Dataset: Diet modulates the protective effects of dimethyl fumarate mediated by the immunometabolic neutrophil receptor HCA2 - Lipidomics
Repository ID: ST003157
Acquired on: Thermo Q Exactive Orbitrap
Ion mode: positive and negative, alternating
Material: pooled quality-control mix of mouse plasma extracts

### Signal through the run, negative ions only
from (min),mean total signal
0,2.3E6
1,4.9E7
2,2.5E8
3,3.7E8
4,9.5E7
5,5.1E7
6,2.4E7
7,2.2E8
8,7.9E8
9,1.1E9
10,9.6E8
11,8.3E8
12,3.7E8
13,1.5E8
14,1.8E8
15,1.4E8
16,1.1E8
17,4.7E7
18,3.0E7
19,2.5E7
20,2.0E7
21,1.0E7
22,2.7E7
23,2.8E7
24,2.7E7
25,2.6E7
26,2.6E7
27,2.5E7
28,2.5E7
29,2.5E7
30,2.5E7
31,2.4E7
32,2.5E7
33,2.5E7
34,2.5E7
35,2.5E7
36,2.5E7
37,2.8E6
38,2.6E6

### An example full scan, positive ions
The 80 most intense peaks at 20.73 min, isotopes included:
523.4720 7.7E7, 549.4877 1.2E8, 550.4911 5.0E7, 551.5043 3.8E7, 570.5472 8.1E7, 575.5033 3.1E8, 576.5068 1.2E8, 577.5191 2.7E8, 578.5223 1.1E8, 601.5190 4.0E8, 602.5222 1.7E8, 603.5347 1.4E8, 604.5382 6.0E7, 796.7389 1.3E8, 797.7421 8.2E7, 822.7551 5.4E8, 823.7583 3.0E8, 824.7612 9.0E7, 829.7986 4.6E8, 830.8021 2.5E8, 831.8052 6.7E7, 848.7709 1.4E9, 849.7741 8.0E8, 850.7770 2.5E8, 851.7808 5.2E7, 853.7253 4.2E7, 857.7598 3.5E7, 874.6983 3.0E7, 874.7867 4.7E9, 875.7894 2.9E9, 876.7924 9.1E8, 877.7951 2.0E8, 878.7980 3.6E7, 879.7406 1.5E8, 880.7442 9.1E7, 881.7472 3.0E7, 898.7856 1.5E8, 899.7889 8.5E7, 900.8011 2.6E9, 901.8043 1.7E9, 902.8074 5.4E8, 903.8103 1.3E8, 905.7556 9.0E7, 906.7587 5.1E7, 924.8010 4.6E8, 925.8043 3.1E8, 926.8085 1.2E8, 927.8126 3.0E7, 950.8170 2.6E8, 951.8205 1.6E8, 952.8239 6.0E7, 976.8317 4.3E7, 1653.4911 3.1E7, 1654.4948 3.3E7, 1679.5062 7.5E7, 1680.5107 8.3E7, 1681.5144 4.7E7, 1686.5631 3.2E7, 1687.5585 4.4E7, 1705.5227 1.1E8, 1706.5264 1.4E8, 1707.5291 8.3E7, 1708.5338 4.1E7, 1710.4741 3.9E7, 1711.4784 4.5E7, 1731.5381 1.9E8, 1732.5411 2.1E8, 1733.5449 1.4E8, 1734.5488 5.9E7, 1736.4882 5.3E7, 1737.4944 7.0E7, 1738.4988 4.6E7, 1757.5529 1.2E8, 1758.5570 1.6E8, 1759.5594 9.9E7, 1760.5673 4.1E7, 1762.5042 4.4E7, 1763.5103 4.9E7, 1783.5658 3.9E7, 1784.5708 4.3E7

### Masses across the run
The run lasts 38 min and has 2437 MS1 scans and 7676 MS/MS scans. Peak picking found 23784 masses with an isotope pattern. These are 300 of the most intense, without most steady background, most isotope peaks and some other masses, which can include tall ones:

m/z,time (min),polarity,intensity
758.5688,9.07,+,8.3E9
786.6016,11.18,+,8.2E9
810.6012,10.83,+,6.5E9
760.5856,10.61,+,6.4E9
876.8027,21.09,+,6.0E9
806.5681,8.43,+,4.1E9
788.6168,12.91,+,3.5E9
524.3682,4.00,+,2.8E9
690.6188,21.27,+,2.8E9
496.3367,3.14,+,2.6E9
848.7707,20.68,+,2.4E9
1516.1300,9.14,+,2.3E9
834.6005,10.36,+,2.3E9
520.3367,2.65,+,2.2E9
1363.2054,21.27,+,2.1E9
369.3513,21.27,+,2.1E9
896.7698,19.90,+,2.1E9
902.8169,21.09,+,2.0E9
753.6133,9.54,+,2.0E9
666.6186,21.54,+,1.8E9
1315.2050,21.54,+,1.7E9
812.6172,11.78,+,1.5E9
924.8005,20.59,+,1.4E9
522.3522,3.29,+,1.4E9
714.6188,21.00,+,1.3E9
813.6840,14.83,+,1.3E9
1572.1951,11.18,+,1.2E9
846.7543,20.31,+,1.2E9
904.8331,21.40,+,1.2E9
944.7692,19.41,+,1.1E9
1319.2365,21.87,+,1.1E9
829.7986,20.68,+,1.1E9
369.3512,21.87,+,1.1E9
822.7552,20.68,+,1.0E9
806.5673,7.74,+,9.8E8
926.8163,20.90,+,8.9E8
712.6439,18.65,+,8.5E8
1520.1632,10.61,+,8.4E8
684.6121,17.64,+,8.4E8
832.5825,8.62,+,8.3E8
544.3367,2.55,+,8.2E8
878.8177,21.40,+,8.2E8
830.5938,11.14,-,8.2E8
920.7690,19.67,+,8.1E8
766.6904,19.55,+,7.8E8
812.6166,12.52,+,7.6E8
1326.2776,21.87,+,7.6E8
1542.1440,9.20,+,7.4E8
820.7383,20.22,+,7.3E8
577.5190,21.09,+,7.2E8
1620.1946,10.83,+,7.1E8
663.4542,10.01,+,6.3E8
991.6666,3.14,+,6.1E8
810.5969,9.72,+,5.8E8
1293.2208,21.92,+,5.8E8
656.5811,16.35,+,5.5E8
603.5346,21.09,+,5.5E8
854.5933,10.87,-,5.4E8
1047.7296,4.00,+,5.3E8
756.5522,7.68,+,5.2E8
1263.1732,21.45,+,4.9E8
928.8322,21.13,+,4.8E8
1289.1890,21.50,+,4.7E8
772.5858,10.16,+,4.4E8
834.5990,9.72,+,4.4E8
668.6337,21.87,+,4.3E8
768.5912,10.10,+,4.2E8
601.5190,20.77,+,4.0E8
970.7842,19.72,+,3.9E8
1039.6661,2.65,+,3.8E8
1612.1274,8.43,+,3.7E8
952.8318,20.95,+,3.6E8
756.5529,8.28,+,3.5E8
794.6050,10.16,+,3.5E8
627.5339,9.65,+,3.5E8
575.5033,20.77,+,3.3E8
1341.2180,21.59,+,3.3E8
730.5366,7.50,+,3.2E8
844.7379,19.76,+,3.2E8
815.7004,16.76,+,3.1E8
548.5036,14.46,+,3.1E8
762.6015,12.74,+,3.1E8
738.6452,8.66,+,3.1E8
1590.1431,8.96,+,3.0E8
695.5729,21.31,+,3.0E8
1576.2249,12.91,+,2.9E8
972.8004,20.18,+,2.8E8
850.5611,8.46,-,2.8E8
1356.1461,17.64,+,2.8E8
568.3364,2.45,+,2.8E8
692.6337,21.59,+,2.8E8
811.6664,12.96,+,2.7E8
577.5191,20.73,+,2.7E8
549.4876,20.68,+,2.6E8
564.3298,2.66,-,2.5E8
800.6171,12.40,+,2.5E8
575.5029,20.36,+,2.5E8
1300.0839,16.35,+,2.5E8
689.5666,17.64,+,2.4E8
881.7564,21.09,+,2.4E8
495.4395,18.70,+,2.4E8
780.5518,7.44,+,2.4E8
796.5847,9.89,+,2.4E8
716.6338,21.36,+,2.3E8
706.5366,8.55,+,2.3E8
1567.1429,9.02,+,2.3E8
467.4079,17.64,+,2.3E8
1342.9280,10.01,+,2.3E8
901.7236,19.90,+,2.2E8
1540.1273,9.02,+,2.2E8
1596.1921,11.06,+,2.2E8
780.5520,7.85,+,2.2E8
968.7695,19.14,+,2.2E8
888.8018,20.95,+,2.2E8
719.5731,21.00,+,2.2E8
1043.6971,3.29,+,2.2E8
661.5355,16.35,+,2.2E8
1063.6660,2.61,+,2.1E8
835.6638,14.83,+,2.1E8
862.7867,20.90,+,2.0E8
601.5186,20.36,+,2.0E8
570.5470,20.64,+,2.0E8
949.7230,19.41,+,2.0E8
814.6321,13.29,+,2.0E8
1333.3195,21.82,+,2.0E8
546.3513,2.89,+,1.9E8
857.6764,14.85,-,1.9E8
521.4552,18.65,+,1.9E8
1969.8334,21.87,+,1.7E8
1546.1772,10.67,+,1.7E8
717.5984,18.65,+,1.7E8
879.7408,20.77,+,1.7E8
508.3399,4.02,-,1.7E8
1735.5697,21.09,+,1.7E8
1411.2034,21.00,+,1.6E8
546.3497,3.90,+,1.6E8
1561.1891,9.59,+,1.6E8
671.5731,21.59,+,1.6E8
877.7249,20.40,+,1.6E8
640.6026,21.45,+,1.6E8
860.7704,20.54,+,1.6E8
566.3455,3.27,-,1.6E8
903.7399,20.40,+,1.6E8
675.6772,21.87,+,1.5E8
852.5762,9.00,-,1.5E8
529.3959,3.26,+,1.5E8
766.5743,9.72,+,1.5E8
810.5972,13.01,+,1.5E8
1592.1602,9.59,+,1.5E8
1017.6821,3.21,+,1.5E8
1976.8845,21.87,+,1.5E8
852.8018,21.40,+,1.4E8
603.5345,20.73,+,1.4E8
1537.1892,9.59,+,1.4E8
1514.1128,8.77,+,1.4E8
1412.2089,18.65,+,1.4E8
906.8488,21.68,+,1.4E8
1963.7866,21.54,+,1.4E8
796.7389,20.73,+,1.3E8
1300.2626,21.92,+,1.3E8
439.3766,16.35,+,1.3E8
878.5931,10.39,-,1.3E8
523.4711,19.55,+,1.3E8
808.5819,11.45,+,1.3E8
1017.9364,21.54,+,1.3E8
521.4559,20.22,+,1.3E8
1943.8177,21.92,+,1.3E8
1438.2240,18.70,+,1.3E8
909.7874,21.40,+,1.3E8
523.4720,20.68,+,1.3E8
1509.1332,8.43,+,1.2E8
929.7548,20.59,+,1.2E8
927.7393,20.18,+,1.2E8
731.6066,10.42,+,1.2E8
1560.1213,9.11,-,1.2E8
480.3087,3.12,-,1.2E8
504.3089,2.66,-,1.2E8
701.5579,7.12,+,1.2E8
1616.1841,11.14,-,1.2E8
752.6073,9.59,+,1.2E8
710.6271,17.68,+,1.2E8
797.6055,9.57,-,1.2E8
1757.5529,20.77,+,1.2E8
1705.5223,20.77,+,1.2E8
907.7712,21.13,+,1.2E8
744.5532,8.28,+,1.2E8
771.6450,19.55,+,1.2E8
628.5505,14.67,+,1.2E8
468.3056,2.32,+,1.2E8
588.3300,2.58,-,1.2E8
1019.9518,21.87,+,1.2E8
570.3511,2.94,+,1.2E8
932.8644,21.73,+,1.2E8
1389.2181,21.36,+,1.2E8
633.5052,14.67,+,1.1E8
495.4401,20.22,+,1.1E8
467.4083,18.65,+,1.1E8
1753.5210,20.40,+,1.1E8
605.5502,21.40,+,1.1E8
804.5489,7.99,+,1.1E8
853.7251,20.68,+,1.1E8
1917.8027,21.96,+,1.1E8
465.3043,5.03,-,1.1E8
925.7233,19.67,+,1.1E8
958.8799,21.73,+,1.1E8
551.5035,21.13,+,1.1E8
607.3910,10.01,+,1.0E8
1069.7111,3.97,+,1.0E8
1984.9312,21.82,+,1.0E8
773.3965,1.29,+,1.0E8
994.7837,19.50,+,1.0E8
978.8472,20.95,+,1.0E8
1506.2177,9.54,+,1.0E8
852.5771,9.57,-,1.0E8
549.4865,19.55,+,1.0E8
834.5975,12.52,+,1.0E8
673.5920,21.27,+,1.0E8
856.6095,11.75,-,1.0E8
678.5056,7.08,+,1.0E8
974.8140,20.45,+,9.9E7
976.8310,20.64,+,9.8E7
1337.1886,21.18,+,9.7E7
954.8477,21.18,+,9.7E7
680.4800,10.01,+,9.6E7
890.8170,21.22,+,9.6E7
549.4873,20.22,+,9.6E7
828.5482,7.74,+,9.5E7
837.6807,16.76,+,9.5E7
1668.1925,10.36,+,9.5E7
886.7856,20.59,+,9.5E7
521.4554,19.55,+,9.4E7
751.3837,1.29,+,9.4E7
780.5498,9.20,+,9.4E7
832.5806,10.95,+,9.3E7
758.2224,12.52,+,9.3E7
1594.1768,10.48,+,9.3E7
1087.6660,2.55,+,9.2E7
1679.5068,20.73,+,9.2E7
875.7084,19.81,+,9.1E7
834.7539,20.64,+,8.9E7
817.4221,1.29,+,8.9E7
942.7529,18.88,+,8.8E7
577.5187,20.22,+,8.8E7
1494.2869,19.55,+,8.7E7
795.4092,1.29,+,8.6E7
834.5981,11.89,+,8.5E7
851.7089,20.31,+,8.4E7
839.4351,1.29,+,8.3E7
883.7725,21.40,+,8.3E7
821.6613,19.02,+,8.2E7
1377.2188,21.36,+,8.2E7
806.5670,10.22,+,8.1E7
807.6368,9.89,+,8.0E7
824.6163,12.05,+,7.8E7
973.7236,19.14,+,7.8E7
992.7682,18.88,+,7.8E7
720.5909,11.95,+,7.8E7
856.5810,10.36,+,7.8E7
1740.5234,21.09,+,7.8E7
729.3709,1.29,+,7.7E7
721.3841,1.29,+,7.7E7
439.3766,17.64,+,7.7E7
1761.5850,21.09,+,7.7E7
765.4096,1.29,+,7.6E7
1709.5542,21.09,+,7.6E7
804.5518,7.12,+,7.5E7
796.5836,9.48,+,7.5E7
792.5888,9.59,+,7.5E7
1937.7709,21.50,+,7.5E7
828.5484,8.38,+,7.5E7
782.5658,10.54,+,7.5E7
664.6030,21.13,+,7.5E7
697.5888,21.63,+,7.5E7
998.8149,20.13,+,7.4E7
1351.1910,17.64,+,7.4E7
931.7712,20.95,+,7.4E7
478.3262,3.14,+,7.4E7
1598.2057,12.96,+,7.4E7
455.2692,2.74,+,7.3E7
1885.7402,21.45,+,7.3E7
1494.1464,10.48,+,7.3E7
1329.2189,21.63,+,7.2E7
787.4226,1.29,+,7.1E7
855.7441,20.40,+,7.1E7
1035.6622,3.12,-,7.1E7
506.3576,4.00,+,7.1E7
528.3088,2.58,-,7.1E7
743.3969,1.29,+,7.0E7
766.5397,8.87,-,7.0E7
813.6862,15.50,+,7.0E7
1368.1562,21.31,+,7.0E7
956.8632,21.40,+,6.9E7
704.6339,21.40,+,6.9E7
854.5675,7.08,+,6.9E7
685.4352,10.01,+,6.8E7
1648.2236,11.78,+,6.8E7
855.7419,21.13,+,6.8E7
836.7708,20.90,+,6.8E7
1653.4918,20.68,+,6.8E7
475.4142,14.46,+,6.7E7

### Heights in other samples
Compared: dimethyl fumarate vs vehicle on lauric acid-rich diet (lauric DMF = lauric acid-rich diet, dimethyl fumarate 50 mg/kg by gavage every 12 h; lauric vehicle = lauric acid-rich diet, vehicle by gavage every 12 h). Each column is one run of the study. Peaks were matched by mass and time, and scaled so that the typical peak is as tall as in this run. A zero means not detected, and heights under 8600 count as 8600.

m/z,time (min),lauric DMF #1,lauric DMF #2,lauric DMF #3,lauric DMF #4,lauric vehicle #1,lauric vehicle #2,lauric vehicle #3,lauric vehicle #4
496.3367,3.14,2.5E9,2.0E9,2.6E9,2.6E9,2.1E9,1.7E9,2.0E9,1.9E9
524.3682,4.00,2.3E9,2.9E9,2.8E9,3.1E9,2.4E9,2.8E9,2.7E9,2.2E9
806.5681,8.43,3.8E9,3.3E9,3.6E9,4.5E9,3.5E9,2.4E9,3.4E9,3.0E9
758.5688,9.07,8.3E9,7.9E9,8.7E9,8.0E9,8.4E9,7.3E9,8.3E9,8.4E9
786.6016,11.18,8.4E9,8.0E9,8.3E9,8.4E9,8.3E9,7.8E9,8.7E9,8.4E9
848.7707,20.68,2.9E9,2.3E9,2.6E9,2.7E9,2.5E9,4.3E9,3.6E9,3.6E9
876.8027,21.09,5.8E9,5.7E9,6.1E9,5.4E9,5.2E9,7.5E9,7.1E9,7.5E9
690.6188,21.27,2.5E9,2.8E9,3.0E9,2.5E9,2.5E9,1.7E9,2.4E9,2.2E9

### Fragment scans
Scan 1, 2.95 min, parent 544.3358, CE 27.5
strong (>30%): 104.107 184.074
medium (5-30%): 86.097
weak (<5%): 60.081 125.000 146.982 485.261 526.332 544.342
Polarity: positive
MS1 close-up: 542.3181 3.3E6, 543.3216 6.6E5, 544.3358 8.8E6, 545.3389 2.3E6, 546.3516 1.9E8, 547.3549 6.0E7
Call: Lipid LPC 20:4 (C28H50NO7P, [M+H]+); chains and positions are not fixed. Confidence 0.93.
Peak assignments:
  m/z 86.097 C5H12N+
  m/z 104.107 C5H14NO+
  m/z 184.074 C5H15NO4P+
  m/z 526.332 C28H49NO6P+ (H2O lost)
  m/z 544.342 precursor

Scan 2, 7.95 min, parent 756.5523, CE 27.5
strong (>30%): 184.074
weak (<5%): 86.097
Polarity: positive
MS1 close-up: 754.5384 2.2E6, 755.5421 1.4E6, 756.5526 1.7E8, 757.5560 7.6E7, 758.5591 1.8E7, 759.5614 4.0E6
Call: Level 3: PC 34:3 | C42H78NO8P | [M+H]+. Only the total of carbons and double bonds is known.
Peak assignments:
  m/z 184.074 C5H15NO4P+

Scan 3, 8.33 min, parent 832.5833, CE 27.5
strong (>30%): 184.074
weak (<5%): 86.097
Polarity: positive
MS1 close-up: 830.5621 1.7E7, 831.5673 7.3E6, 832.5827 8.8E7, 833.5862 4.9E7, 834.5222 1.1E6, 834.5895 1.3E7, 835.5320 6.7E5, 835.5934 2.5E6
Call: [M+H]+ of PC 40:7, C48H82NO8P (rule-based lipid annotation).
Peak assignments:
  m/z 86.097 C5H12N+
  m/z 184.074 C5H15NO4P+

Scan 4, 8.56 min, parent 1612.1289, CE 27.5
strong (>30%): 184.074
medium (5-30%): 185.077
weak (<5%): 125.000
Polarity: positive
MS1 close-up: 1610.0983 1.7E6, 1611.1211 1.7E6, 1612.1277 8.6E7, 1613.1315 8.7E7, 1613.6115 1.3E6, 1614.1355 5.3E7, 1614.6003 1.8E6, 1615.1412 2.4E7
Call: Probably PC 38:6, C46H80NO8P, as [2M+H]+. This ion alone may not settle the call. Confidence 0.87.
Peak assignments:
  m/z 184.074 C5H15NO4P+

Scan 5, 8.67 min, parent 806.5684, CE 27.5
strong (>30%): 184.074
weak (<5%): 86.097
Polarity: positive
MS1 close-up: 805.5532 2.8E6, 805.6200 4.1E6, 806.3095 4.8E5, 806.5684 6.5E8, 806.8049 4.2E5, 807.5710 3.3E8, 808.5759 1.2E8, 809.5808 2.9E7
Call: Comes out with scan 4, and together they fit one molecule, C46H80NO8P, as [2M+H]+ there and [M+H]+ here. Lipid PC 38:6 (C46H80NO8P, [M+H]+); chains and positions are not fixed. Confidence 0.97.
Peak assignments:
  m/z 86.097 C5H12N+
  m/z 184.074 C5H15NO4P+

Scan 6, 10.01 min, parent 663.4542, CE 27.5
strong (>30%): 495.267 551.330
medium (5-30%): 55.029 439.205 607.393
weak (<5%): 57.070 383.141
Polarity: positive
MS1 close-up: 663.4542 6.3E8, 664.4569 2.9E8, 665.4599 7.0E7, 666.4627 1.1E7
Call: [M+H]+ of Tris(2,4-di-tert-butylphenyl)phosphate (C42H63O4P); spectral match. CC(C)(C)c1ccc(OP(=O)(Oc2ccc(C(C)(C)C)cc2C(C)(C)C)Oc2ccc(C(C)(C)C)cc2C(C)(C)C)c(C(C)(C)C)c1. (Organic acids and derivatives / Organic phosphoric acids and derivatives).
Peak assignments:
  m/z 383.141 C22H24O4P+
  m/z 439.205 C26H32O4P+
  m/z 495.267 C30H40O4P+ (C12H24 lost)
  m/z 551.330 C34H48O4P+ (C8H16 lost)
  m/z 607.393 C38H56O4P+ (C4H8 lost)

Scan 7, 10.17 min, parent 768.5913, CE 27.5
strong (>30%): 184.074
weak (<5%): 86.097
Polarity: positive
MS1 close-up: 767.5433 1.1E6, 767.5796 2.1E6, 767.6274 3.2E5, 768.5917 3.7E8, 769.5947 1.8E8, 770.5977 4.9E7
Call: Lipid PC O-36:4 (C44H82NO7P, [M+H]+); chains and positions are not fixed. Confidence 0.93.
Peak assignments:
  m/z 184.074 C5H15NO4P+

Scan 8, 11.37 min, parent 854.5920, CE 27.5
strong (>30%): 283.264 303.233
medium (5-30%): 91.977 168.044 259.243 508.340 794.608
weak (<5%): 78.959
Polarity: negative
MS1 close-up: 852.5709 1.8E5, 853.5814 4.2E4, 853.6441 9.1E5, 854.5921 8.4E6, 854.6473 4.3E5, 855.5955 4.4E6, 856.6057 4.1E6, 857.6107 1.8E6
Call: Lipid PC 38:4 (C46H84NO8P, [M+HCOO]-); chains and positions are not fixed. Confidence 0.94.
Peak assignments:
  m/z 168.044 C4H11NO4P-
  m/z 259.243 C19H31-
  m/z 283.264 C18H35O2-
  m/z 303.233 C20H31O2-
  m/z 508.340 C25H51NO7P-

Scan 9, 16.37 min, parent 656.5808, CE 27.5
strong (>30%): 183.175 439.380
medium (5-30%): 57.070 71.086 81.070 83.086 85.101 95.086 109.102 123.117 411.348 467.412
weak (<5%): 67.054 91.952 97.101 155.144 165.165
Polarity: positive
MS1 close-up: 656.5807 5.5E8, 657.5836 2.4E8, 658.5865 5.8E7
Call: triacylglycerol; TG 36:0; C39H74O6; [M+NH4]+.
Peak assignments:
  m/z 57.070 C4H9+
  m/z 71.086 C5H11+
  m/z 81.070 C6H9+
  m/z 83.086 C6H11+
  m/z 85.101 C6H13+
  m/z 95.086 C7H11+
  m/z 97.101 C7H13+
  m/z 109.102 C8H13+
  m/z 123.117 C9H15+
  m/z 183.175 C12H23O+
  m/z 411.348 C25H47O4+
  m/z 439.380 C27H51O4+
  m/z 467.412 C29H55O4+ (C10H23NO2 lost)

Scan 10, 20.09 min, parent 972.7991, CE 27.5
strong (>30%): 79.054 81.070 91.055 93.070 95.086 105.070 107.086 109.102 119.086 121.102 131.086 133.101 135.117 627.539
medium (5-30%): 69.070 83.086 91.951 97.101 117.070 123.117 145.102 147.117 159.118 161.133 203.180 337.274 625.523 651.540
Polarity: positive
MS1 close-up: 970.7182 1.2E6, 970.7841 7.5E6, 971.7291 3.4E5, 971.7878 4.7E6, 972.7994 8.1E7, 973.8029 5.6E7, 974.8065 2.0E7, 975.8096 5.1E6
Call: Level 3: TG 60:10 | C63H102O6 | [M+NH4]+.
Peak assignments:
  m/z 69.070 C5H9+
  m/z 79.054 C6H7+
  m/z 81.070 C6H9+
  m/z 83.086 C6H11+
  m/z 91.055 C7H7+
  m/z 93.070 C7H9+
  m/z 95.086 C7H11+
  m/z 97.101 C7H13+
  m/z 105.070 C8H9+
  m/z 107.086 C8H11+
  m/z 109.102 C8H13+
  m/z 117.070 C9H9+
  m/z 119.086 C9H11+
  m/z 121.102 C9H13+
  m/z 123.117 C9H15+
  m/z 131.086 C10H11+
  m/z 133.101 C10H13+
  m/z 135.117 C10H15+
  m/z 145.102 C11H13+
  m/z 147.117 C11H15+
  m/z 159.118 C12H15+
  m/z 161.133 C12H17+
  m/z 203.180 C15H23+
  m/z 337.274 C21H37O3+
  m/z 625.523 C41H69O4+
  m/z 627.539 C41H71O4+
  m/z 651.540 C43H71O4+

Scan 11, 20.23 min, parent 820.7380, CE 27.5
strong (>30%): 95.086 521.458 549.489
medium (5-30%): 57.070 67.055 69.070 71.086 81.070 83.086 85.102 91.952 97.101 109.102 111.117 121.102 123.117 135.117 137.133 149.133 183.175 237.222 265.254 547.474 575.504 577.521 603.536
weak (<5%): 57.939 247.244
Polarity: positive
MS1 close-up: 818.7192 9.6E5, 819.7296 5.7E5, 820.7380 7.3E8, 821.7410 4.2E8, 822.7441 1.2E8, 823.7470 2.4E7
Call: Lipid: TG 48:2 (C51H94O6, [M+NH4]+).
Peak assignments:
  m/z 57.070 C4H9+
  m/z 67.055 C5H7+
  m/z 69.070 C5H9+
  m/z 71.086 C5H11+
  m/z 81.070 C6H9+
  m/z 83.086 C6H11+
  m/z 85.102 C6H13+
  m/z 95.086 C7H11+
  m/z 97.101 C7H13+
  m/z 109.102 C8H13+
  m/z 111.117 C8H15+
  m/z 121.102 C9H13+
  m/z 123.117 C9H15+
  m/z 135.117 C10H15+
  m/z 137.133 C10H17+
  m/z 149.133 C11H17+
  m/z 183.175 C12H23O+
  m/z 237.222 C16H29O+
  m/z 247.244 C18H31+
  m/z 265.254 C18H33O+
  m/z 521.458 C33H61O4+
  m/z 547.474 C35H63O4+
  m/z 549.489 C35H65O4+
  m/z 575.504 C37H67O4+
  m/z 577.521 C37H69O4+
  m/z 603.536 C39H71O4+

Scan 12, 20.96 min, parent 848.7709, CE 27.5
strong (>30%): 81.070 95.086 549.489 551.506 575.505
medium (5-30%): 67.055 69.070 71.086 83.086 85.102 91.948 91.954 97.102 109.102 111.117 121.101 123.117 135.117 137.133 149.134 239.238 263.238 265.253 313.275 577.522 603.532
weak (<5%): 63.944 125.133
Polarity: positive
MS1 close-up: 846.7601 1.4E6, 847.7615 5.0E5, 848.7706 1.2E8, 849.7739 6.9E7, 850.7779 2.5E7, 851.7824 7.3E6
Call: Level 3: TG 50:2 | C53H98O6 | [M+NH4]+.
Peak assignments:
  m/z 67.055 C5H7+
  m/z 69.070 C5H9+
  m/z 71.086 C5H11+
  m/z 81.070 C6H9+
  m/z 83.086 C6H11+
  m/z 85.102 C6H13+
  m/z 95.086 C7H11+
  m/z 97.102 C7H13+
  m/z 109.102 C8H13+
  m/z 111.117 C8H15+
  m/z 121.101 C9H13+
  m/z 123.117 C9H15+
  m/z 125.133 C9H17+
  m/z 135.117 C10H15+
  m/z 137.133 C10H17+
  m/z 149.134 C11H17+
  m/z 239.238 C16H31O+
  m/z 263.238 C18H31O+
  m/z 265.253 C18H33O+
  m/z 313.275 C19H37O3+
  m/z 549.489 C35H65O4+
  m/z 551.506 C35H67O4+
  m/z 575.505 C37H67O4+
  m/z 577.522 C37H69O4+
  m/z 603.532 C39H71O4+

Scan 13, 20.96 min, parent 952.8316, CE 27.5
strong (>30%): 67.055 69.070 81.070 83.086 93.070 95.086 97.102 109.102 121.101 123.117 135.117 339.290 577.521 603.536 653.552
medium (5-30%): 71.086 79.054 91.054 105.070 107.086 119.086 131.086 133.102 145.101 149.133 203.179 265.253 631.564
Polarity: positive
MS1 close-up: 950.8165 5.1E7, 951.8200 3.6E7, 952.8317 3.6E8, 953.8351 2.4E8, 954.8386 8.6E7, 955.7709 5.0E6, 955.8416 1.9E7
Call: Level 3: TG 58:6 | C61H106O6 | [M+NH4]+. Only the total of carbons and double bonds is known.
Peak assignments:
  m/z 67.055 C5H7+
  m/z 69.070 C5H9+
  m/z 71.086 C5H11+
  m/z 79.054 C6H7+
  m/z 81.070 C6H9+
  m/z 83.086 C6H11+
  m/z 91.054 C7H7+
  m/z 93.070 C7H9+
  m/z 95.086 C7H11+
  m/z 97.102 C7H13+
  m/z 105.070 C8H9+
  m/z 107.086 C8H11+
  m/z 109.102 C8H13+
  m/z 119.086 C9H11+
  m/z 121.101 C9H13+
  m/z 123.117 C9H15+
  m/z 131.086 C10H11+
  m/z 133.102 C10H13+
  m/z 135.117 C10H15+
  m/z 145.101 C11H13+
  m/z 149.133 C11H17+
  m/z 203.179 C15H23+
  m/z 265.253 C18H33O+
  m/z 339.290 C21H39O3+
  m/z 577.521 C37H69O4+
  m/z 603.536 C39H71O4+
  m/z 631.564 C41H75O4+
  m/z 653.552 C43H73O4+

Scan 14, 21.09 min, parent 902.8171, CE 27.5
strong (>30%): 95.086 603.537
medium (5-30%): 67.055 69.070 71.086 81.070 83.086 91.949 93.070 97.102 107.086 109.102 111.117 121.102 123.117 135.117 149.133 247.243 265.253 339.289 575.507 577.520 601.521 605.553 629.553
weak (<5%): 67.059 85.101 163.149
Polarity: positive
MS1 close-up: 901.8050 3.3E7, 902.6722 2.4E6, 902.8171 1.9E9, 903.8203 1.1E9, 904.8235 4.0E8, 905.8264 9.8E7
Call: [M+NH4]+ of TG 54:3, C57H104O6 (rule-based lipid annotation).
Peak assignments:
  m/z 67.055 C5H7+
  m/z 69.070 C5H9+
  m/z 71.086 C5H11+
  m/z 81.070 C6H9+
  m/z 83.086 C6H11+
  m/z 85.101 C6H13+
  m/z 93.070 C7H9+
  m/z 95.086 C7H11+
  m/z 97.102 C7H13+
  m/z 107.086 C8H11+
  m/z 109.102 C8H13+
  m/z 111.117 C8H15+
  m/z 121.102 C9H13+
  m/z 123.117 C9H15+
  m/z 135.117 C10H15+
  m/z 149.133 C11H17+
  m/z 247.243 C18H31+
  m/z 265.253 C18H33O+
  m/z 339.289 C21H39O3+
  m/z 575.507 C37H67O4+
  m/z 577.520 C37H69O4+
  m/z 601.521 C39H69O4+
  m/z 603.537 C39H71O4+
  m/z 605.553 C39H73O4+
  m/z 629.553 C41H73O4+

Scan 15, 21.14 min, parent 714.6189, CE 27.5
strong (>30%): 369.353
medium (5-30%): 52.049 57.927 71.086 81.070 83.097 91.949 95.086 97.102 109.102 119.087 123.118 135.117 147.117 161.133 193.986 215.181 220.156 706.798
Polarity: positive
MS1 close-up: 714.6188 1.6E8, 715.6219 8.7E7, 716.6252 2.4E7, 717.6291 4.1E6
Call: [M+NH4]+ of CE 22:6, C49H76O2 (rule-based lipid annotation).
Peak assignments:
  m/z 71.086 C5H11+
  m/z 81.070 C6H9+
  m/z 95.086 C7H11+
  m/z 97.102 C7H13+
  m/z 109.102 C8H13+
  m/z 119.087 C9H11+
  m/z 123.118 C9H15+
  m/z 135.117 C10H15+
  m/z 147.117 C11H15+
  m/z 161.133 C12H17+
  m/z 215.181 C16H23+
  m/z 369.353 C27H45+

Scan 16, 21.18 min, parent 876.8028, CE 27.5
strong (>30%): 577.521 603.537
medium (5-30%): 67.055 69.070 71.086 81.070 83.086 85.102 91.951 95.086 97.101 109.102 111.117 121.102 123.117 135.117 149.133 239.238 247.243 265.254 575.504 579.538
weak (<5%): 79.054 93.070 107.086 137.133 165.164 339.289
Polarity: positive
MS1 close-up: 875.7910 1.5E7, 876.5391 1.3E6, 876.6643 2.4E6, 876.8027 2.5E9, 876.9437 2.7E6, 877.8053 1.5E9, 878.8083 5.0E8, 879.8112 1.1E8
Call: [M+NH4]+ of TG 52:2, C55H102O6 (rule-based lipid annotation).
Peak assignments:
  m/z 67.055 C5H7+
  m/z 69.070 C5H9+
  m/z 71.086 C5H11+
  m/z 81.070 C6H9+
  m/z 83.086 C6H11+
  m/z 85.102 C6H13+
  m/z 93.070 C7H9+
  m/z 95.086 C7H11+
  m/z 97.101 C7H13+
  m/z 109.102 C8H13+
  m/z 111.117 C8H15+
  m/z 121.102 C9H13+
  m/z 123.117 C9H15+
  m/z 135.117 C10H15+
  m/z 149.133 C11H17+
  m/z 239.238 C16H31O+
  m/z 247.243 C18H31+
  m/z 265.254 C18H33O+
  m/z 575.504 C37H67O4+
  m/z 577.521 C37H69O4+
  m/z 579.538 C37H71O4+
  m/z 603.537 C39H71O4+

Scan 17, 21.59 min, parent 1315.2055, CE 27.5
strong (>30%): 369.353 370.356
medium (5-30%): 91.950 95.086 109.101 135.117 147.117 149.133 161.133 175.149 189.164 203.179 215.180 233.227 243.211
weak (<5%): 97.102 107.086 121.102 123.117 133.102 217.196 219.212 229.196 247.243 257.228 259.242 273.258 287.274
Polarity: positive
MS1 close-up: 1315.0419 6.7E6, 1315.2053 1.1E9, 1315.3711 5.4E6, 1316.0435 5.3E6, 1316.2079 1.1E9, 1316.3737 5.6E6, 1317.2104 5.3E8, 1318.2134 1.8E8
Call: Lipid CE 18:2 (C45H76O2, [2M+NH4]+); chains and positions are not fixed. This ion alone may not settle the call. Confidence 0.91.
Peak assignments:
  m/z 95.086 C7H11+
  m/z 97.102 C7H13+
  m/z 109.101 C8H13+
  m/z 123.117 C9H15+
  m/z 135.117 C10H15+
  m/z 147.117 C11H15+
  m/z 149.133 C11H17+
  m/z 161.133 C12H17+
  m/z 175.149 C13H19+
  m/z 189.164 C14H21+
  m/z 203.179 C15H23+
  m/z 215.180 C16H23+
  m/z 233.227 C17H29+
  m/z 243.211 C18H27+
  m/z 257.228 C19H29+
  m/z 259.242 C19H31+
  m/z 287.274 C21H35+
  m/z 369.353 C27H45+

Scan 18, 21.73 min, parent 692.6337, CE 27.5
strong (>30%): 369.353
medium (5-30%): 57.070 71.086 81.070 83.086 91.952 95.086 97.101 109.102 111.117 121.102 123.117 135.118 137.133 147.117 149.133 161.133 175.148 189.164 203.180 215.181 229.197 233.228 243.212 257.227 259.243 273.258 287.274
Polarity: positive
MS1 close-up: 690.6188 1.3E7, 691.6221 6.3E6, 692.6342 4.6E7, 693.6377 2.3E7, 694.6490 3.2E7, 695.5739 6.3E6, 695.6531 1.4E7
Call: CE 20:3, C47H78O2, [M+NH4]+; cholesteryl ester by its class-specific fragments.
Peak assignments:
  m/z 57.070 C4H9+
  m/z 71.086 C5H11+
  m/z 81.070 C6H9+
  m/z 83.086 C6H11+
  m/z 95.086 C7H11+
  m/z 97.101 C7H13+
  m/z 109.102 C8H13+
  m/z 111.117 C8H15+
  m/z 121.102 C9H13+
  m/z 123.117 C9H15+
  m/z 135.118 C10H15+
  m/z 137.133 C10H17+
  m/z 147.117 C11H15+
  m/z 149.133 C11H17+
  m/z 161.133 C12H17+
  m/z 175.148 C13H19+
  m/z 189.164 C14H21+
  m/z 203.180 C15H23+
  m/z 215.181 C16H23+
  m/z 229.197 C17H25+
  m/z 233.228 C17H29+
  m/z 243.212 C18H27+
  m/z 257.227 C19H29+
  m/z 259.243 C19H31+
  m/z 273.258 C20H33+
  m/z 287.274 C21H35+
  m/z 369.353 C27H45+

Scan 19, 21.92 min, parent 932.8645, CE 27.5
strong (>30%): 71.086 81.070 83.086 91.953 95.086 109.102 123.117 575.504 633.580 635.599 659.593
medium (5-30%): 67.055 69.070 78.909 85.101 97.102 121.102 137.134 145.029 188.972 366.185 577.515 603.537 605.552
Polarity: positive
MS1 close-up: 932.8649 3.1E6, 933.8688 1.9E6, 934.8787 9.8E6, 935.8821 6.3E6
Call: Lipid: TG 56:2 (C59H110O6, [M+NH4]+).
Peak assignments:
  m/z 67.055 C5H7+
  m/z 69.070 C5H9+
  m/z 71.086 C5H11+
  m/z 81.070 C6H9+
  m/z 83.086 C6H11+
  m/z 85.101 C6H13+
  m/z 95.086 C7H11+
  m/z 97.102 C7H13+
  m/z 109.102 C8H13+
  m/z 121.102 C9H13+
  m/z 123.117 C9H15+
  m/z 137.134 C10H17+
  m/z 145.029 C9H5O2+
  m/z 575.504 C37H67O4+
  m/z 603.537 C39H71O4+
  m/z 605.552 C39H73O4+
  m/z 633.580 C41H77O4+
  m/z 635.599 C41H79O4+

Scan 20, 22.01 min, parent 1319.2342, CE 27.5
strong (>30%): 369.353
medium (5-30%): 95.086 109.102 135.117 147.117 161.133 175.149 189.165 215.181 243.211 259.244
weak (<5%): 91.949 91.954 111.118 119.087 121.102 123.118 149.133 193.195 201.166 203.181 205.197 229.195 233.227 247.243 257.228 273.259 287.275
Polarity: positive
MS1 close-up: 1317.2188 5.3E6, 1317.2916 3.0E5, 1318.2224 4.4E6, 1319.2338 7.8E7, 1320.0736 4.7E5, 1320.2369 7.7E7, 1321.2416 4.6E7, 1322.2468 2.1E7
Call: Probably CE 18:1, C45H78O2, as [2M+NH4]+. This ion alone may not settle the call. Confidence 0.70.
Peak assignments:
  m/z 95.086 C7H11+
  m/z 109.102 C8H13+
  m/z 121.102 C9H13+
  m/z 135.117 C10H15+
  m/z 147.117 C11H15+
  m/z 149.133 C11H17+
  m/z 161.133 C12H17+
  m/z 175.149 C13H19+
  m/z 189.165 C14H21+
  m/z 203.181 C15H23+
  m/z 215.181 C16H23+
  m/z 243.211 C18H27+
  m/z 257.228 C19H29+
  m/z 259.244 C19H31+
  m/z 369.353 C27H45+

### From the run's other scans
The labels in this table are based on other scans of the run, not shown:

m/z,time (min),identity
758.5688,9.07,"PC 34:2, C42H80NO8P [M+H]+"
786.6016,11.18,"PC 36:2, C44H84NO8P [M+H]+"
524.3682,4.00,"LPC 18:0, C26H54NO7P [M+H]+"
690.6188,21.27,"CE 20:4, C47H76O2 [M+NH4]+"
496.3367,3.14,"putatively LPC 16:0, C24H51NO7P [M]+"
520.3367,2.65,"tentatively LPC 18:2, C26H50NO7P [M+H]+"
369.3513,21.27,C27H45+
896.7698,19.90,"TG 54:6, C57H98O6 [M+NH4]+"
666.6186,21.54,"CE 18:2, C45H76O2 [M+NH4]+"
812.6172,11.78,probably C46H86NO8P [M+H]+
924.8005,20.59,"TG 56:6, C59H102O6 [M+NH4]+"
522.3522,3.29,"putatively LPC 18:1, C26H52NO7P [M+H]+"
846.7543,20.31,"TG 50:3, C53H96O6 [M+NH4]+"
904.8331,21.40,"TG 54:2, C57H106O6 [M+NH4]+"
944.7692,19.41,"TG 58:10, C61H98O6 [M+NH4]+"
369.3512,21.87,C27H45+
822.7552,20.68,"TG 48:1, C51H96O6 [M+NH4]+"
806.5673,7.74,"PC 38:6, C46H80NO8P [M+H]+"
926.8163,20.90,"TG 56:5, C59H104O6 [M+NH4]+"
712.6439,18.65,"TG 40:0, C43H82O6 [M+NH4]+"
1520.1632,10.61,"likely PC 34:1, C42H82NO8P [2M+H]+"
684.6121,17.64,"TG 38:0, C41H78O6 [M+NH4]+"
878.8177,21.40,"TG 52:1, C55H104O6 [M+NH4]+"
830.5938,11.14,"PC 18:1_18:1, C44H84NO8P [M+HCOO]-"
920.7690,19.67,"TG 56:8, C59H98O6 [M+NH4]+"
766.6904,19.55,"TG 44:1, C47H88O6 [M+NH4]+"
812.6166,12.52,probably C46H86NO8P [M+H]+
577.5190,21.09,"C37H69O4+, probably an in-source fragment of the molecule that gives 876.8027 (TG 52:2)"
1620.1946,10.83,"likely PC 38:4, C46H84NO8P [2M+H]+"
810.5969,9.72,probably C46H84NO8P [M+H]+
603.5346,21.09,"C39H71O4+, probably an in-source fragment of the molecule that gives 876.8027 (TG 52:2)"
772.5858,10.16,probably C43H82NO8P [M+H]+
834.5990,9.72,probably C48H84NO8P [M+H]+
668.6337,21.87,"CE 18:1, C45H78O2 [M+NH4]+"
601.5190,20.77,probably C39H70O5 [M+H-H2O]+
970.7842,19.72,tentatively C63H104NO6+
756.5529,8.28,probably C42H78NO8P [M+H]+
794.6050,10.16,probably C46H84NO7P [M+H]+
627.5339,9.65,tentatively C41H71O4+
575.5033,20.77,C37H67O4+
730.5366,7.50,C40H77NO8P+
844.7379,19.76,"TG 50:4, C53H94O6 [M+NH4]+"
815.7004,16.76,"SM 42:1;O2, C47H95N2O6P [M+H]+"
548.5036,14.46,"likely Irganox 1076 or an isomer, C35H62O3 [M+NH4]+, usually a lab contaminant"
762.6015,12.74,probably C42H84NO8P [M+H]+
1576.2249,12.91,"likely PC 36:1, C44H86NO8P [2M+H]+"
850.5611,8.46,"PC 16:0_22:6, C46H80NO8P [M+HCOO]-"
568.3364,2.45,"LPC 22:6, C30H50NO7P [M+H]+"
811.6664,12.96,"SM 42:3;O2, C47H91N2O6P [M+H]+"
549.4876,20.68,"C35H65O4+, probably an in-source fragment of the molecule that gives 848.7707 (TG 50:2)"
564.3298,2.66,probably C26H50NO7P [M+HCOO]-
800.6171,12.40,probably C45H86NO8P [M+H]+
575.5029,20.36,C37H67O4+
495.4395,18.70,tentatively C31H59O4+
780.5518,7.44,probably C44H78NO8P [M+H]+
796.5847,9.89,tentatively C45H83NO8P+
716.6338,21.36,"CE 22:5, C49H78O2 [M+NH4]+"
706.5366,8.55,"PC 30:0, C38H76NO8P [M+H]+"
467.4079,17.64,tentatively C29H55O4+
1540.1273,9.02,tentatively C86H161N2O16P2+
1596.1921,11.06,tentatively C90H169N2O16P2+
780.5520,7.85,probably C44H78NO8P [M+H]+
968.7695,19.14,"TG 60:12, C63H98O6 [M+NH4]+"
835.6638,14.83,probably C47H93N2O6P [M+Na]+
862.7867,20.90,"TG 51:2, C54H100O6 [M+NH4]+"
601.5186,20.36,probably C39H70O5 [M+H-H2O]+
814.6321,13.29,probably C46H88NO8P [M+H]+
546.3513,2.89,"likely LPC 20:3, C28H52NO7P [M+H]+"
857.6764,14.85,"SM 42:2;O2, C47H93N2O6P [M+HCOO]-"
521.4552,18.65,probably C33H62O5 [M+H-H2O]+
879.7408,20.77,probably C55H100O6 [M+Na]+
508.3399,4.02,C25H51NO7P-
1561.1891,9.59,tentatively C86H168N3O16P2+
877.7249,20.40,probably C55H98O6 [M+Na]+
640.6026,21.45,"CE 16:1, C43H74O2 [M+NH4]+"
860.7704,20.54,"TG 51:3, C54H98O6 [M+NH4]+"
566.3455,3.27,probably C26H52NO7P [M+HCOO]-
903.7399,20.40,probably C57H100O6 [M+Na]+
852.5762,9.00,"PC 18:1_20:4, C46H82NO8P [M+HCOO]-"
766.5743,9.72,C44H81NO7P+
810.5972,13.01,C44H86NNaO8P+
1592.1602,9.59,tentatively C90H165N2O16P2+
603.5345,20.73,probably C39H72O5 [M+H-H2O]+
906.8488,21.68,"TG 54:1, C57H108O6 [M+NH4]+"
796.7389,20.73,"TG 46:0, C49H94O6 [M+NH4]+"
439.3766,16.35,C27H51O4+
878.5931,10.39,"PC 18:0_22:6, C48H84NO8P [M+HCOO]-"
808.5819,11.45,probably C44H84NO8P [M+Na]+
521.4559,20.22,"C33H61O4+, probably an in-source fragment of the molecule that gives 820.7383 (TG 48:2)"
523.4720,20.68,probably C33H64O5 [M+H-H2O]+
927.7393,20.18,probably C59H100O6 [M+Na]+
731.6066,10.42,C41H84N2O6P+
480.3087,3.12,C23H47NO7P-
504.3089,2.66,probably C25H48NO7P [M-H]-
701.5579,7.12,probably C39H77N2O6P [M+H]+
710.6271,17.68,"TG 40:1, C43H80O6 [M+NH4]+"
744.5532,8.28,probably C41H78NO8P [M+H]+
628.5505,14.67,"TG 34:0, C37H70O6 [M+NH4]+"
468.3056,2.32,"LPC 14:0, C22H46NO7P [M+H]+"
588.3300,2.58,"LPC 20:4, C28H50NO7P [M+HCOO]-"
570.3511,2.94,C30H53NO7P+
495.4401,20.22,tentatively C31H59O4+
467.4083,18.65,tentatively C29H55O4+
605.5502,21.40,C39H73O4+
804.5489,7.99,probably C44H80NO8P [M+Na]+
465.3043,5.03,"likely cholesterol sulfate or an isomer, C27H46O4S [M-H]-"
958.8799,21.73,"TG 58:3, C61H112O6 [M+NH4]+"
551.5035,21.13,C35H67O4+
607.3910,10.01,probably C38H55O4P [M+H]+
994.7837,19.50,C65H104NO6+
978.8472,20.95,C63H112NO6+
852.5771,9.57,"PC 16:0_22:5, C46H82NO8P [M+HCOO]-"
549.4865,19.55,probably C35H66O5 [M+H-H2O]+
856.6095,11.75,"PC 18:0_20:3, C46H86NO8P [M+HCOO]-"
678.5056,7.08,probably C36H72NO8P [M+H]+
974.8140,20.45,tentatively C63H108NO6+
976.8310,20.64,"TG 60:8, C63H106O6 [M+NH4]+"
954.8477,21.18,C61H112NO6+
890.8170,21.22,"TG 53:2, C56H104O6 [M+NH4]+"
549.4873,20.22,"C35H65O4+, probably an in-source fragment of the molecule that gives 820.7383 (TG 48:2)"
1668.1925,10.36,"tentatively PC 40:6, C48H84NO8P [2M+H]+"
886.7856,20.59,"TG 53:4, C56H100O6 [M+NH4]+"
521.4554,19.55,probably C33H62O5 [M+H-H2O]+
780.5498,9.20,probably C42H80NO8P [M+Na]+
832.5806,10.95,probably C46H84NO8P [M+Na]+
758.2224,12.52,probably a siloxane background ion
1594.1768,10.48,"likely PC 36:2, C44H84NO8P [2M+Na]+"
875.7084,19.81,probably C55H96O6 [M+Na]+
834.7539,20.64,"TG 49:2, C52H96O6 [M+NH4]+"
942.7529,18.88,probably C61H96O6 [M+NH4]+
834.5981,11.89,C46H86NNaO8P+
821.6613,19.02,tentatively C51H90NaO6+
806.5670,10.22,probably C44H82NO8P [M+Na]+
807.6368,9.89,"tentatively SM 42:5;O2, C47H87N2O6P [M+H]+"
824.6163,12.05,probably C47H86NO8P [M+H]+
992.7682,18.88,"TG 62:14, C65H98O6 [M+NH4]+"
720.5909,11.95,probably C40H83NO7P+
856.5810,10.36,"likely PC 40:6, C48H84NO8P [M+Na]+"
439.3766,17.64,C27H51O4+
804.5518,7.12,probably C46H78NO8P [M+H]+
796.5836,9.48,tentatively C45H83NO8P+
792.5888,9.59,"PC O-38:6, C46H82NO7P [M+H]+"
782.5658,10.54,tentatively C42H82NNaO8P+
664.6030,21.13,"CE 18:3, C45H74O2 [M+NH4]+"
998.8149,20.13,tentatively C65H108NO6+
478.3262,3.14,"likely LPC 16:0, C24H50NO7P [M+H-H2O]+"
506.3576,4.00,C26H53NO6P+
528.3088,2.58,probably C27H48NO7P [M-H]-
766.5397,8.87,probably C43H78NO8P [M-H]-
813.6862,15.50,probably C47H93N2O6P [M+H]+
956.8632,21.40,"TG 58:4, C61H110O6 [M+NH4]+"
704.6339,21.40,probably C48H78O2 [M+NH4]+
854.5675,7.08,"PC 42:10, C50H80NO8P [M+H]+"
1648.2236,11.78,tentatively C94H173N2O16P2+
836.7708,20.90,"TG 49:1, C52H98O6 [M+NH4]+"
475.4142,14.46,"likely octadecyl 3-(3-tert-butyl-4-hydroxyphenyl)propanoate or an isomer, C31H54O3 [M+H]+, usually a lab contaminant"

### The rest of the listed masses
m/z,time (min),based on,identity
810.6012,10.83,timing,probably [M+H]+ of the molecule that gives 1620.1946 (likely PC 38:4)
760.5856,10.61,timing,probably [M+H]+ of the molecule that gives 1520.1632 (likely PC 34:1)
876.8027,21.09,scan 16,"TG 52:2, C55H102O6 [M+NH4]+"
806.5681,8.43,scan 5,"PC 38:6, C46H80NO8P [M+H]+"
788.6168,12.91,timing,probably [M+H]+ of the molecule that gives 1576.2249 (likely PC 36:1)
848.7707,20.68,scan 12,"TG 50:2, C53H98O6 [M+NH4]+"
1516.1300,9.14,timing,probably [2M+H]+ of the molecule that gives 758.5688 (PC 34:2)
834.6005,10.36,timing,probably [M+H]+ of the molecule that gives 856.5810 (likely PC 40:6)
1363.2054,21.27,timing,probably [2M+NH4]+ of the molecule that gives 690.6188 (CE 20:4)
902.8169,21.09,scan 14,"TG 54:3, C57H104O6 [M+NH4]+"
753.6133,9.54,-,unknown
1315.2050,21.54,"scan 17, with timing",probably [2M+NH4]+ of the molecule that gives 666.6186 (CE 18:2)
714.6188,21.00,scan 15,"CE 22:6, C49H76O2 [M+NH4]+"
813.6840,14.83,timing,probably [M+H]+ of the molecule that gives 835.6638 (C47H93N2O6P)
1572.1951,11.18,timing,probably [2M+H]+ of the molecule that gives 786.6016 (PC 36:2)
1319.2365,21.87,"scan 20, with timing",probably [2M+NH4]+ of the molecule that gives 668.6337 (CE 18:1)
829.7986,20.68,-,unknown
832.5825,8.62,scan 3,"PC 40:7, C48H82NO8P [M+H]+"
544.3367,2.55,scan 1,"LPC 20:4, C28H50NO7P [M+H]+"
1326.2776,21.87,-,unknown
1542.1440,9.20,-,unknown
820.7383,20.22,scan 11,"TG 48:2, C51H94O6 [M+NH4]+"
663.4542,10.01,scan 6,"putatively Tris(2,4-di-tert-butylphenyl)phosphate, C42H63O4P [M+H]+, usually a lab contaminant"
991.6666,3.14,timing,probably [2M+H]+ of the molecule that gives 478.3262 (likely LPC 16:0)
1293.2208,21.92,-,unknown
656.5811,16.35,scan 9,"TG 36:0, C39H74O6 [M+NH4]+"
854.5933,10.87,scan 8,"PC 38:4, C46H84NO8P [M+HCOO]-"
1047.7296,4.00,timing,probably [2M+H]+ of the molecule that gives 524.3682 (LPC 18:0)
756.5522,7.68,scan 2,"PC 34:3, C42H78NO8P [M+H]+"
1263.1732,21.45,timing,probably [2M+NH4]+ of the molecule that gives 640.6026 (CE 16:1)
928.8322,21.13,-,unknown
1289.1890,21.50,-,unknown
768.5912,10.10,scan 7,"PC O-36:4, C44H82NO7P [M+H]+"
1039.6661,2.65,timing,probably [2M+H]+ of the molecule that gives 520.3367 (tentatively LPC 18:2)
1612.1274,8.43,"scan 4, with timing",probably [2M+H]+ of the molecule that gives 806.5681 (PC 38:6)
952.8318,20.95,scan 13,"TG 58:6, C61H106O6 [M+NH4]+"
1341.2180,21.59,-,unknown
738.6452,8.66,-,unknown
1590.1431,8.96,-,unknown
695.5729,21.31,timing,probably [M+Na]+ of the molecule that gives 690.6188 (CE 20:4)
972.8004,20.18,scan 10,"TG 60:10, C63H102O6 [M+NH4]+"
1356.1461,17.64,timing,probably [2M+Na]+ of the molecule that gives 684.6121 (TG 38:0)
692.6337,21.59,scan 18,"CE 20:3, C47H78O2 [M+NH4]+"
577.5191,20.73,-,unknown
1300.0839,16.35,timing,probably [2M+Na]+ of the molecule that gives 656.5811 (TG 36:0)
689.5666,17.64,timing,probably [M+Na]+ of the molecule that gives 684.6121 (TG 38:0)
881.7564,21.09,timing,probably [M+Na]+ of the molecule that gives 876.8027 (TG 52:2)
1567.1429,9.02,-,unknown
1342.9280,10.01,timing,"probably [2M+NH4]+ of the molecule that gives 663.4542 (putatively Tris(2,4-di-tert-butylphenyl)phosphate), usually a lab contaminant"
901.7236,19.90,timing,probably [M+Na]+ of the molecule that gives 896.7698 (TG 54:6)
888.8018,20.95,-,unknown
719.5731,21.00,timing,probably [M+Na]+ of the molecule that gives 714.6188 (CE 22:6)
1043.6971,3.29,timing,probably [2M+H]+ of the molecule that gives 522.3522 (putatively LPC 18:1)
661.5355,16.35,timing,probably [M+Na]+ of the molecule that gives 656.5811 (TG 36:0)
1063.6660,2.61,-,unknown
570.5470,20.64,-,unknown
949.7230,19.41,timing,probably [M+Na]+ of the molecule that gives 944.7692 (TG 58:10)
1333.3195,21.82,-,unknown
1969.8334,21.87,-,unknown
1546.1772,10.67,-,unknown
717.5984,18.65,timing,probably [M+Na]+ of the molecule that gives 712.6439 (TG 40:0)
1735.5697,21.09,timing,probably [2M+NH4]+ of the molecule that gives 876.8027 (TG 52:2)
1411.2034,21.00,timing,probably [2M+NH4]+ of the molecule that gives 714.6188 (CE 22:6)
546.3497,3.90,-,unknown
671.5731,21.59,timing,probably [M+Na]+ of the molecule that gives 666.6186 (CE 18:2)
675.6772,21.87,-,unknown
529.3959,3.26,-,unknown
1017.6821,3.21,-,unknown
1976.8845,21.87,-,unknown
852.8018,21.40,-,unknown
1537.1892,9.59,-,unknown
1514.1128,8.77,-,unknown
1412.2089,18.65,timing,probably [2M+Na]+ of the molecule that gives 712.6439 (TG 40:0)
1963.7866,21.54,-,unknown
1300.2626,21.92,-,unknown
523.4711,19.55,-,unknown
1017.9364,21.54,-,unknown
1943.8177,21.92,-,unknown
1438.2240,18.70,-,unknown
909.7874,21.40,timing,probably [M+Na]+ of the molecule that gives 904.8331 (TG 54:2)
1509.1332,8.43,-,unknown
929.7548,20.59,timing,probably [M+Na]+ of the molecule that gives 924.8005 (TG 56:6)
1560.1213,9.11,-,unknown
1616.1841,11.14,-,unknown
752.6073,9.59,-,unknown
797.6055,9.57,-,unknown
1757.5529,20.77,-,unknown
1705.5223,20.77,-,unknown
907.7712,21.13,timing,probably [M+Na]+ of the molecule that gives 902.8169 (TG 54:3)
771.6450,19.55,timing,probably [M+Na]+ of the molecule that gives 766.6904 (TG 44:1)
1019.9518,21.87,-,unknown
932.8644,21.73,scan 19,"TG 56:2, C59H110O6 [M+NH4]+"
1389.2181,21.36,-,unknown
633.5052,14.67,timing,probably [M+Na]+ of the molecule that gives 628.5505 (TG 34:0)
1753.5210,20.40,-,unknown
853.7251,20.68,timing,probably [M+Na]+ of the molecule that gives 848.7707 (TG 50:2)
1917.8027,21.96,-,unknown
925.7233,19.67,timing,probably [M+Na]+ of the molecule that gives 920.7690 (TG 56:8)
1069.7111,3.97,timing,probably [2M+Na]+ of the molecule that gives 524.3682 (LPC 18:0)
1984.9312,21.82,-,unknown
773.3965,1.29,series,"likely a PEG-type polymer or detergent, one of a series 44.026 Da apart in neutral mass"
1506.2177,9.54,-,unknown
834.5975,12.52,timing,probably [M+Na]+ of the molecule that gives 812.6166 (C46H86NO8P)
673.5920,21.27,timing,probably [M+H]+ of the molecule that gives 690.6188 (CE 20:4)
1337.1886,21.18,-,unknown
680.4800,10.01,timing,"probably [M+NH4]+ of the molecule that gives 663.4542 (putatively Tris(2,4-di-tert-butylphenyl)phosphate), usually a lab contaminant"
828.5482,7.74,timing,probably [M+Na]+ of the molecule that gives 806.5673 (PC 38:6)
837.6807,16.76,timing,probably [M+Na]+ of the molecule that gives 815.7004 (SM 42:1;O2)
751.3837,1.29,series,"likely a PEG-type polymer or detergent, one of a series 44.026 Da apart in neutral mass"
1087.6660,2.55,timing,probably [2M+H]+ of the molecule that gives 544.3367 (LPC 20:4)
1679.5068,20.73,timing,probably [2M+NH4]+ of the molecule that gives 848.7707 (TG 50:2)
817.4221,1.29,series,"likely a PEG-type polymer or detergent, one of a series 44.026 Da apart in neutral mass"
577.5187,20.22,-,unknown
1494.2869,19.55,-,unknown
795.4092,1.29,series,"likely a PEG-type polymer or detergent, one of a series 44.026 Da apart in neutral mass"
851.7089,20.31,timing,probably [M+Na]+ of the molecule that gives 846.7543 (TG 50:3)
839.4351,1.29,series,"likely a PEG-type polymer or detergent, one of a series 44.026 Da apart in neutral mass"
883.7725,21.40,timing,probably [M+Na]+ of the molecule that gives 878.8177 (TG 52:1)
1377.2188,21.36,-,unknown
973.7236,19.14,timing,probably [M+Na]+ of the molecule that gives 968.7695 (TG 60:12)
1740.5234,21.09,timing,probably [2M+Na]+ of the molecule that gives 876.8027 (TG 52:2)
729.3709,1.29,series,"likely a PEG-type polymer or detergent, one of a series 44.026 Da apart in neutral mass"
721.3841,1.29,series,"likely a PEG-type polymer or detergent, one of a series 44.026 Da apart in neutral mass"
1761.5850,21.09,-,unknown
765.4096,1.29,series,"likely a PEG-type polymer or detergent, one of a series 44.026 Da apart in neutral mass"
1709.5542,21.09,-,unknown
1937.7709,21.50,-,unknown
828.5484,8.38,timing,probably [M+Na]+ of the molecule that gives 806.5681 (PC 38:6)
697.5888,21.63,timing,probably [M+Na]+ of the molecule that gives 692.6337 (CE 20:3)
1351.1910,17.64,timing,probably [2M+NH4]+ of the molecule that gives 684.6121 (TG 38:0)
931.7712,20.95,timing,probably [M+Na]+ of the molecule that gives 926.8163 (TG 56:5)
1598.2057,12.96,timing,probably [2M+Na]+ of the molecule that gives 1576.2249 (likely PC 36:1)
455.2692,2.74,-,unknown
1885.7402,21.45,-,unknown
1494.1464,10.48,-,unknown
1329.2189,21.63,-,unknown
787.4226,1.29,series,"likely a PEG-type polymer or detergent, one of a series 44.026 Da apart in neutral mass"
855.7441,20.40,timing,probably [M+H]+ of the molecule that gives 877.7249 (C55H98O6)
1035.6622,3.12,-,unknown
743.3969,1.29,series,"likely a PEG-type polymer or detergent, one of a series 44.026 Da apart in neutral mass"
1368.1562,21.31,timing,probably [2M+Na]+ of the molecule that gives 690.6188 (CE 20:4)
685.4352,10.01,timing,"probably [M+Na]+ of the molecule that gives 663.4542 (putatively Tris(2,4-di-tert-butylphenyl)phosphate), usually a lab contaminant"
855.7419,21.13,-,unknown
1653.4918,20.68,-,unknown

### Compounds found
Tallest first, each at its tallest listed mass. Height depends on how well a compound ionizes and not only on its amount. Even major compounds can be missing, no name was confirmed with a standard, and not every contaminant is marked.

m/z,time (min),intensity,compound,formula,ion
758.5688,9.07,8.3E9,PC 34:2,C42H80NO8P,[M+H]+
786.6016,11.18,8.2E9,PC 36:2,C44H84NO8P,[M+H]+
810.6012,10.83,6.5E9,likely PC 38:4,C46H84NO8P,probably [M+H]+
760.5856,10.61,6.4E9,likely PC 34:1,C42H82NO8P,probably [M+H]+
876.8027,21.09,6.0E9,TG 52:2,C55H102O6,[M+NH4]+
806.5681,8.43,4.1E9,PC 38:6,C46H80NO8P,[M+H]+
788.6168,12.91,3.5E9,likely PC 36:1,C44H86NO8P,probably [M+H]+
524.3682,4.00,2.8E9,LPC 18:0,C26H54NO7P,[M+H]+
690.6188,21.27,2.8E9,CE 20:4,C47H76O2,[M+NH4]+
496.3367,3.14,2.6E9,putatively LPC 16:0,C24H51NO7P,[M]+
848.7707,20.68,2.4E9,TG 50:2,C53H98O6,[M+NH4]+
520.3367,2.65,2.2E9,tentatively LPC 18:2,C26H50NO7P,[M+H]+
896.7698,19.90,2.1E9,TG 54:6,C57H98O6,[M+NH4]+
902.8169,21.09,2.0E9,TG 54:3,C57H104O6,[M+NH4]+
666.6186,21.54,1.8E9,CE 18:2,C45H76O2,[M+NH4]+
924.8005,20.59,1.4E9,TG 56:6,C59H102O6,[M+NH4]+
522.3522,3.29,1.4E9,putatively LPC 18:1,C26H52NO7P,[M+H]+
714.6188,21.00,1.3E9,CE 22:6,C49H76O2,[M+NH4]+
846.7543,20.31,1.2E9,TG 50:3,C53H96O6,[M+NH4]+
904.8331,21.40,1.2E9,TG 54:2,C57H106O6,[M+NH4]+
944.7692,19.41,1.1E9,TG 58:10,C61H98O6,[M+NH4]+
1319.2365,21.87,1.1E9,CE 18:1,C45H78O2,probably [2M+NH4]+
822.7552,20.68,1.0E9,TG 48:1,C51H96O6,[M+NH4]+
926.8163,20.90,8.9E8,TG 56:5,C59H104O6,[M+NH4]+
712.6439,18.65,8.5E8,TG 40:0,C43H82O6,[M+NH4]+
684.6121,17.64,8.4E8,TG 38:0,C41H78O6,[M+NH4]+
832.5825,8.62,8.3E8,PC 40:7,C48H82NO8P,[M+H]+
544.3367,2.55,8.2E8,LPC 20:4,C28H50NO7P,[M+H]+
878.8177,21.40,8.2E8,TG 52:1,C55H104O6,[M+NH4]+
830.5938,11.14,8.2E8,PC 18:1_18:1,C44H84NO8P,[M+HCOO]-
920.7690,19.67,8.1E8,TG 56:8,C59H98O6,[M+NH4]+
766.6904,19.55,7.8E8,TG 44:1,C47H88O6,[M+NH4]+
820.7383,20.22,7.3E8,TG 48:2,C51H94O6,[M+NH4]+
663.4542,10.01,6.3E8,"putatively Tris(2,4-di-tert-butylphenyl)phosphate, usually a lab contaminant",C42H63O4P,[M+H]+
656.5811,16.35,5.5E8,TG 36:0,C39H74O6,[M+NH4]+
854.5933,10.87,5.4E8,PC 38:4,C46H84NO8P,[M+HCOO]-
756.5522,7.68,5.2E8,PC 34:3,C42H78NO8P,[M+H]+
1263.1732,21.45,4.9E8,CE 16:1,C43H74O2,probably [2M+NH4]+
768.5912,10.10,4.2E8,PC O-36:4,C44H82NO7P,[M+H]+
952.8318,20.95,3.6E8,TG 58:6,C61H106O6,[M+NH4]+
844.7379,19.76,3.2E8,TG 50:4,C53H94O6,[M+NH4]+
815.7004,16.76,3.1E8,SM 42:1;O2,C47H95N2O6P,[M+H]+
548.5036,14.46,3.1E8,"likely Irganox 1076 or an isomer, usually a lab contaminant",C35H62O3,[M+NH4]+
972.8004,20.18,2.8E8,TG 60:10,C63H102O6,[M+NH4]+
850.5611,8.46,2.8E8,PC 16:0_22:6,C46H80NO8P,[M+HCOO]-
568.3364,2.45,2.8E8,LPC 22:6,C30H50NO7P,[M+H]+
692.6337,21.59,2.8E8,CE 20:3,C47H78O2,[M+NH4]+
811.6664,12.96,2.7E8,SM 42:3;O2,C47H91N2O6P,[M+H]+
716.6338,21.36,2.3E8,CE 22:5,C49H78O2,[M+NH4]+
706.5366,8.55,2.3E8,PC 30:0,C38H76NO8P,[M+H]+
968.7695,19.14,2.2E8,TG 60:12,C63H98O6,[M+NH4]+
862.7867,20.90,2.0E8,TG 51:2,C54H100O6,[M+NH4]+
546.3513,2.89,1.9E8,likely LPC 20:3,C28H52NO7P,[M+H]+
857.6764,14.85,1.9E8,SM 42:2;O2,C47H93N2O6P,[M+HCOO]-
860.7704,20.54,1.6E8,TG 51:3,C54H98O6,[M+NH4]+
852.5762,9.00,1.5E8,PC 18:1_20:4,C46H82NO8P,[M+HCOO]-
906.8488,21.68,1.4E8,TG 54:1,C57H108O6,[M+NH4]+
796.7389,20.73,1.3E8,TG 46:0,C49H94O6,[M+NH4]+
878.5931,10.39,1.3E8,PC 18:0_22:6,C48H84NO8P,[M+HCOO]-
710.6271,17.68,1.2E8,TG 40:1,C43H80O6,[M+NH4]+
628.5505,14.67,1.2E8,TG 34:0,C37H70O6,[M+NH4]+
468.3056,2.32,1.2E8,LPC 14:0,C22H46NO7P,[M+H]+
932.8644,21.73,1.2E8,TG 56:2,C59H110O6,[M+NH4]+

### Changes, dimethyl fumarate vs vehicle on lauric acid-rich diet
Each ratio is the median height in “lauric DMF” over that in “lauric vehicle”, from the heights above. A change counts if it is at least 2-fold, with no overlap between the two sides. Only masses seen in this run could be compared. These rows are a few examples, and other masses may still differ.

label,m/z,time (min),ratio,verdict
"putatively LPC 16:0, C24H51NO7P [M]+",496.3367,3.14,1.3,no clear difference
"PC 38:6, C46H80NO8P [M+H]+",806.5681,8.43,1.2,no clear difference
"CE 20:4, C47H76O2 [M+NH4]+",690.6188,21.27,1.2,no clear difference
"LPC 18:0, C26H54NO7P [M+H]+",524.3682,4.00,1.1,no clear difference
"PC 36:2, C44H84NO8P [M+H]+",786.6016,11.18,1,no clear difference
"PC 34:2, C42H80NO8P [M+H]+",758.5688,9.07,0.98,no clear difference
"TG 52:2, C55H102O6 [M+NH4]+",876.8027,21.09,0.79,no clear difference
"TG 50:2, C53H98O6 [M+NH4]+",848.7707,20.68,0.74,no clear difference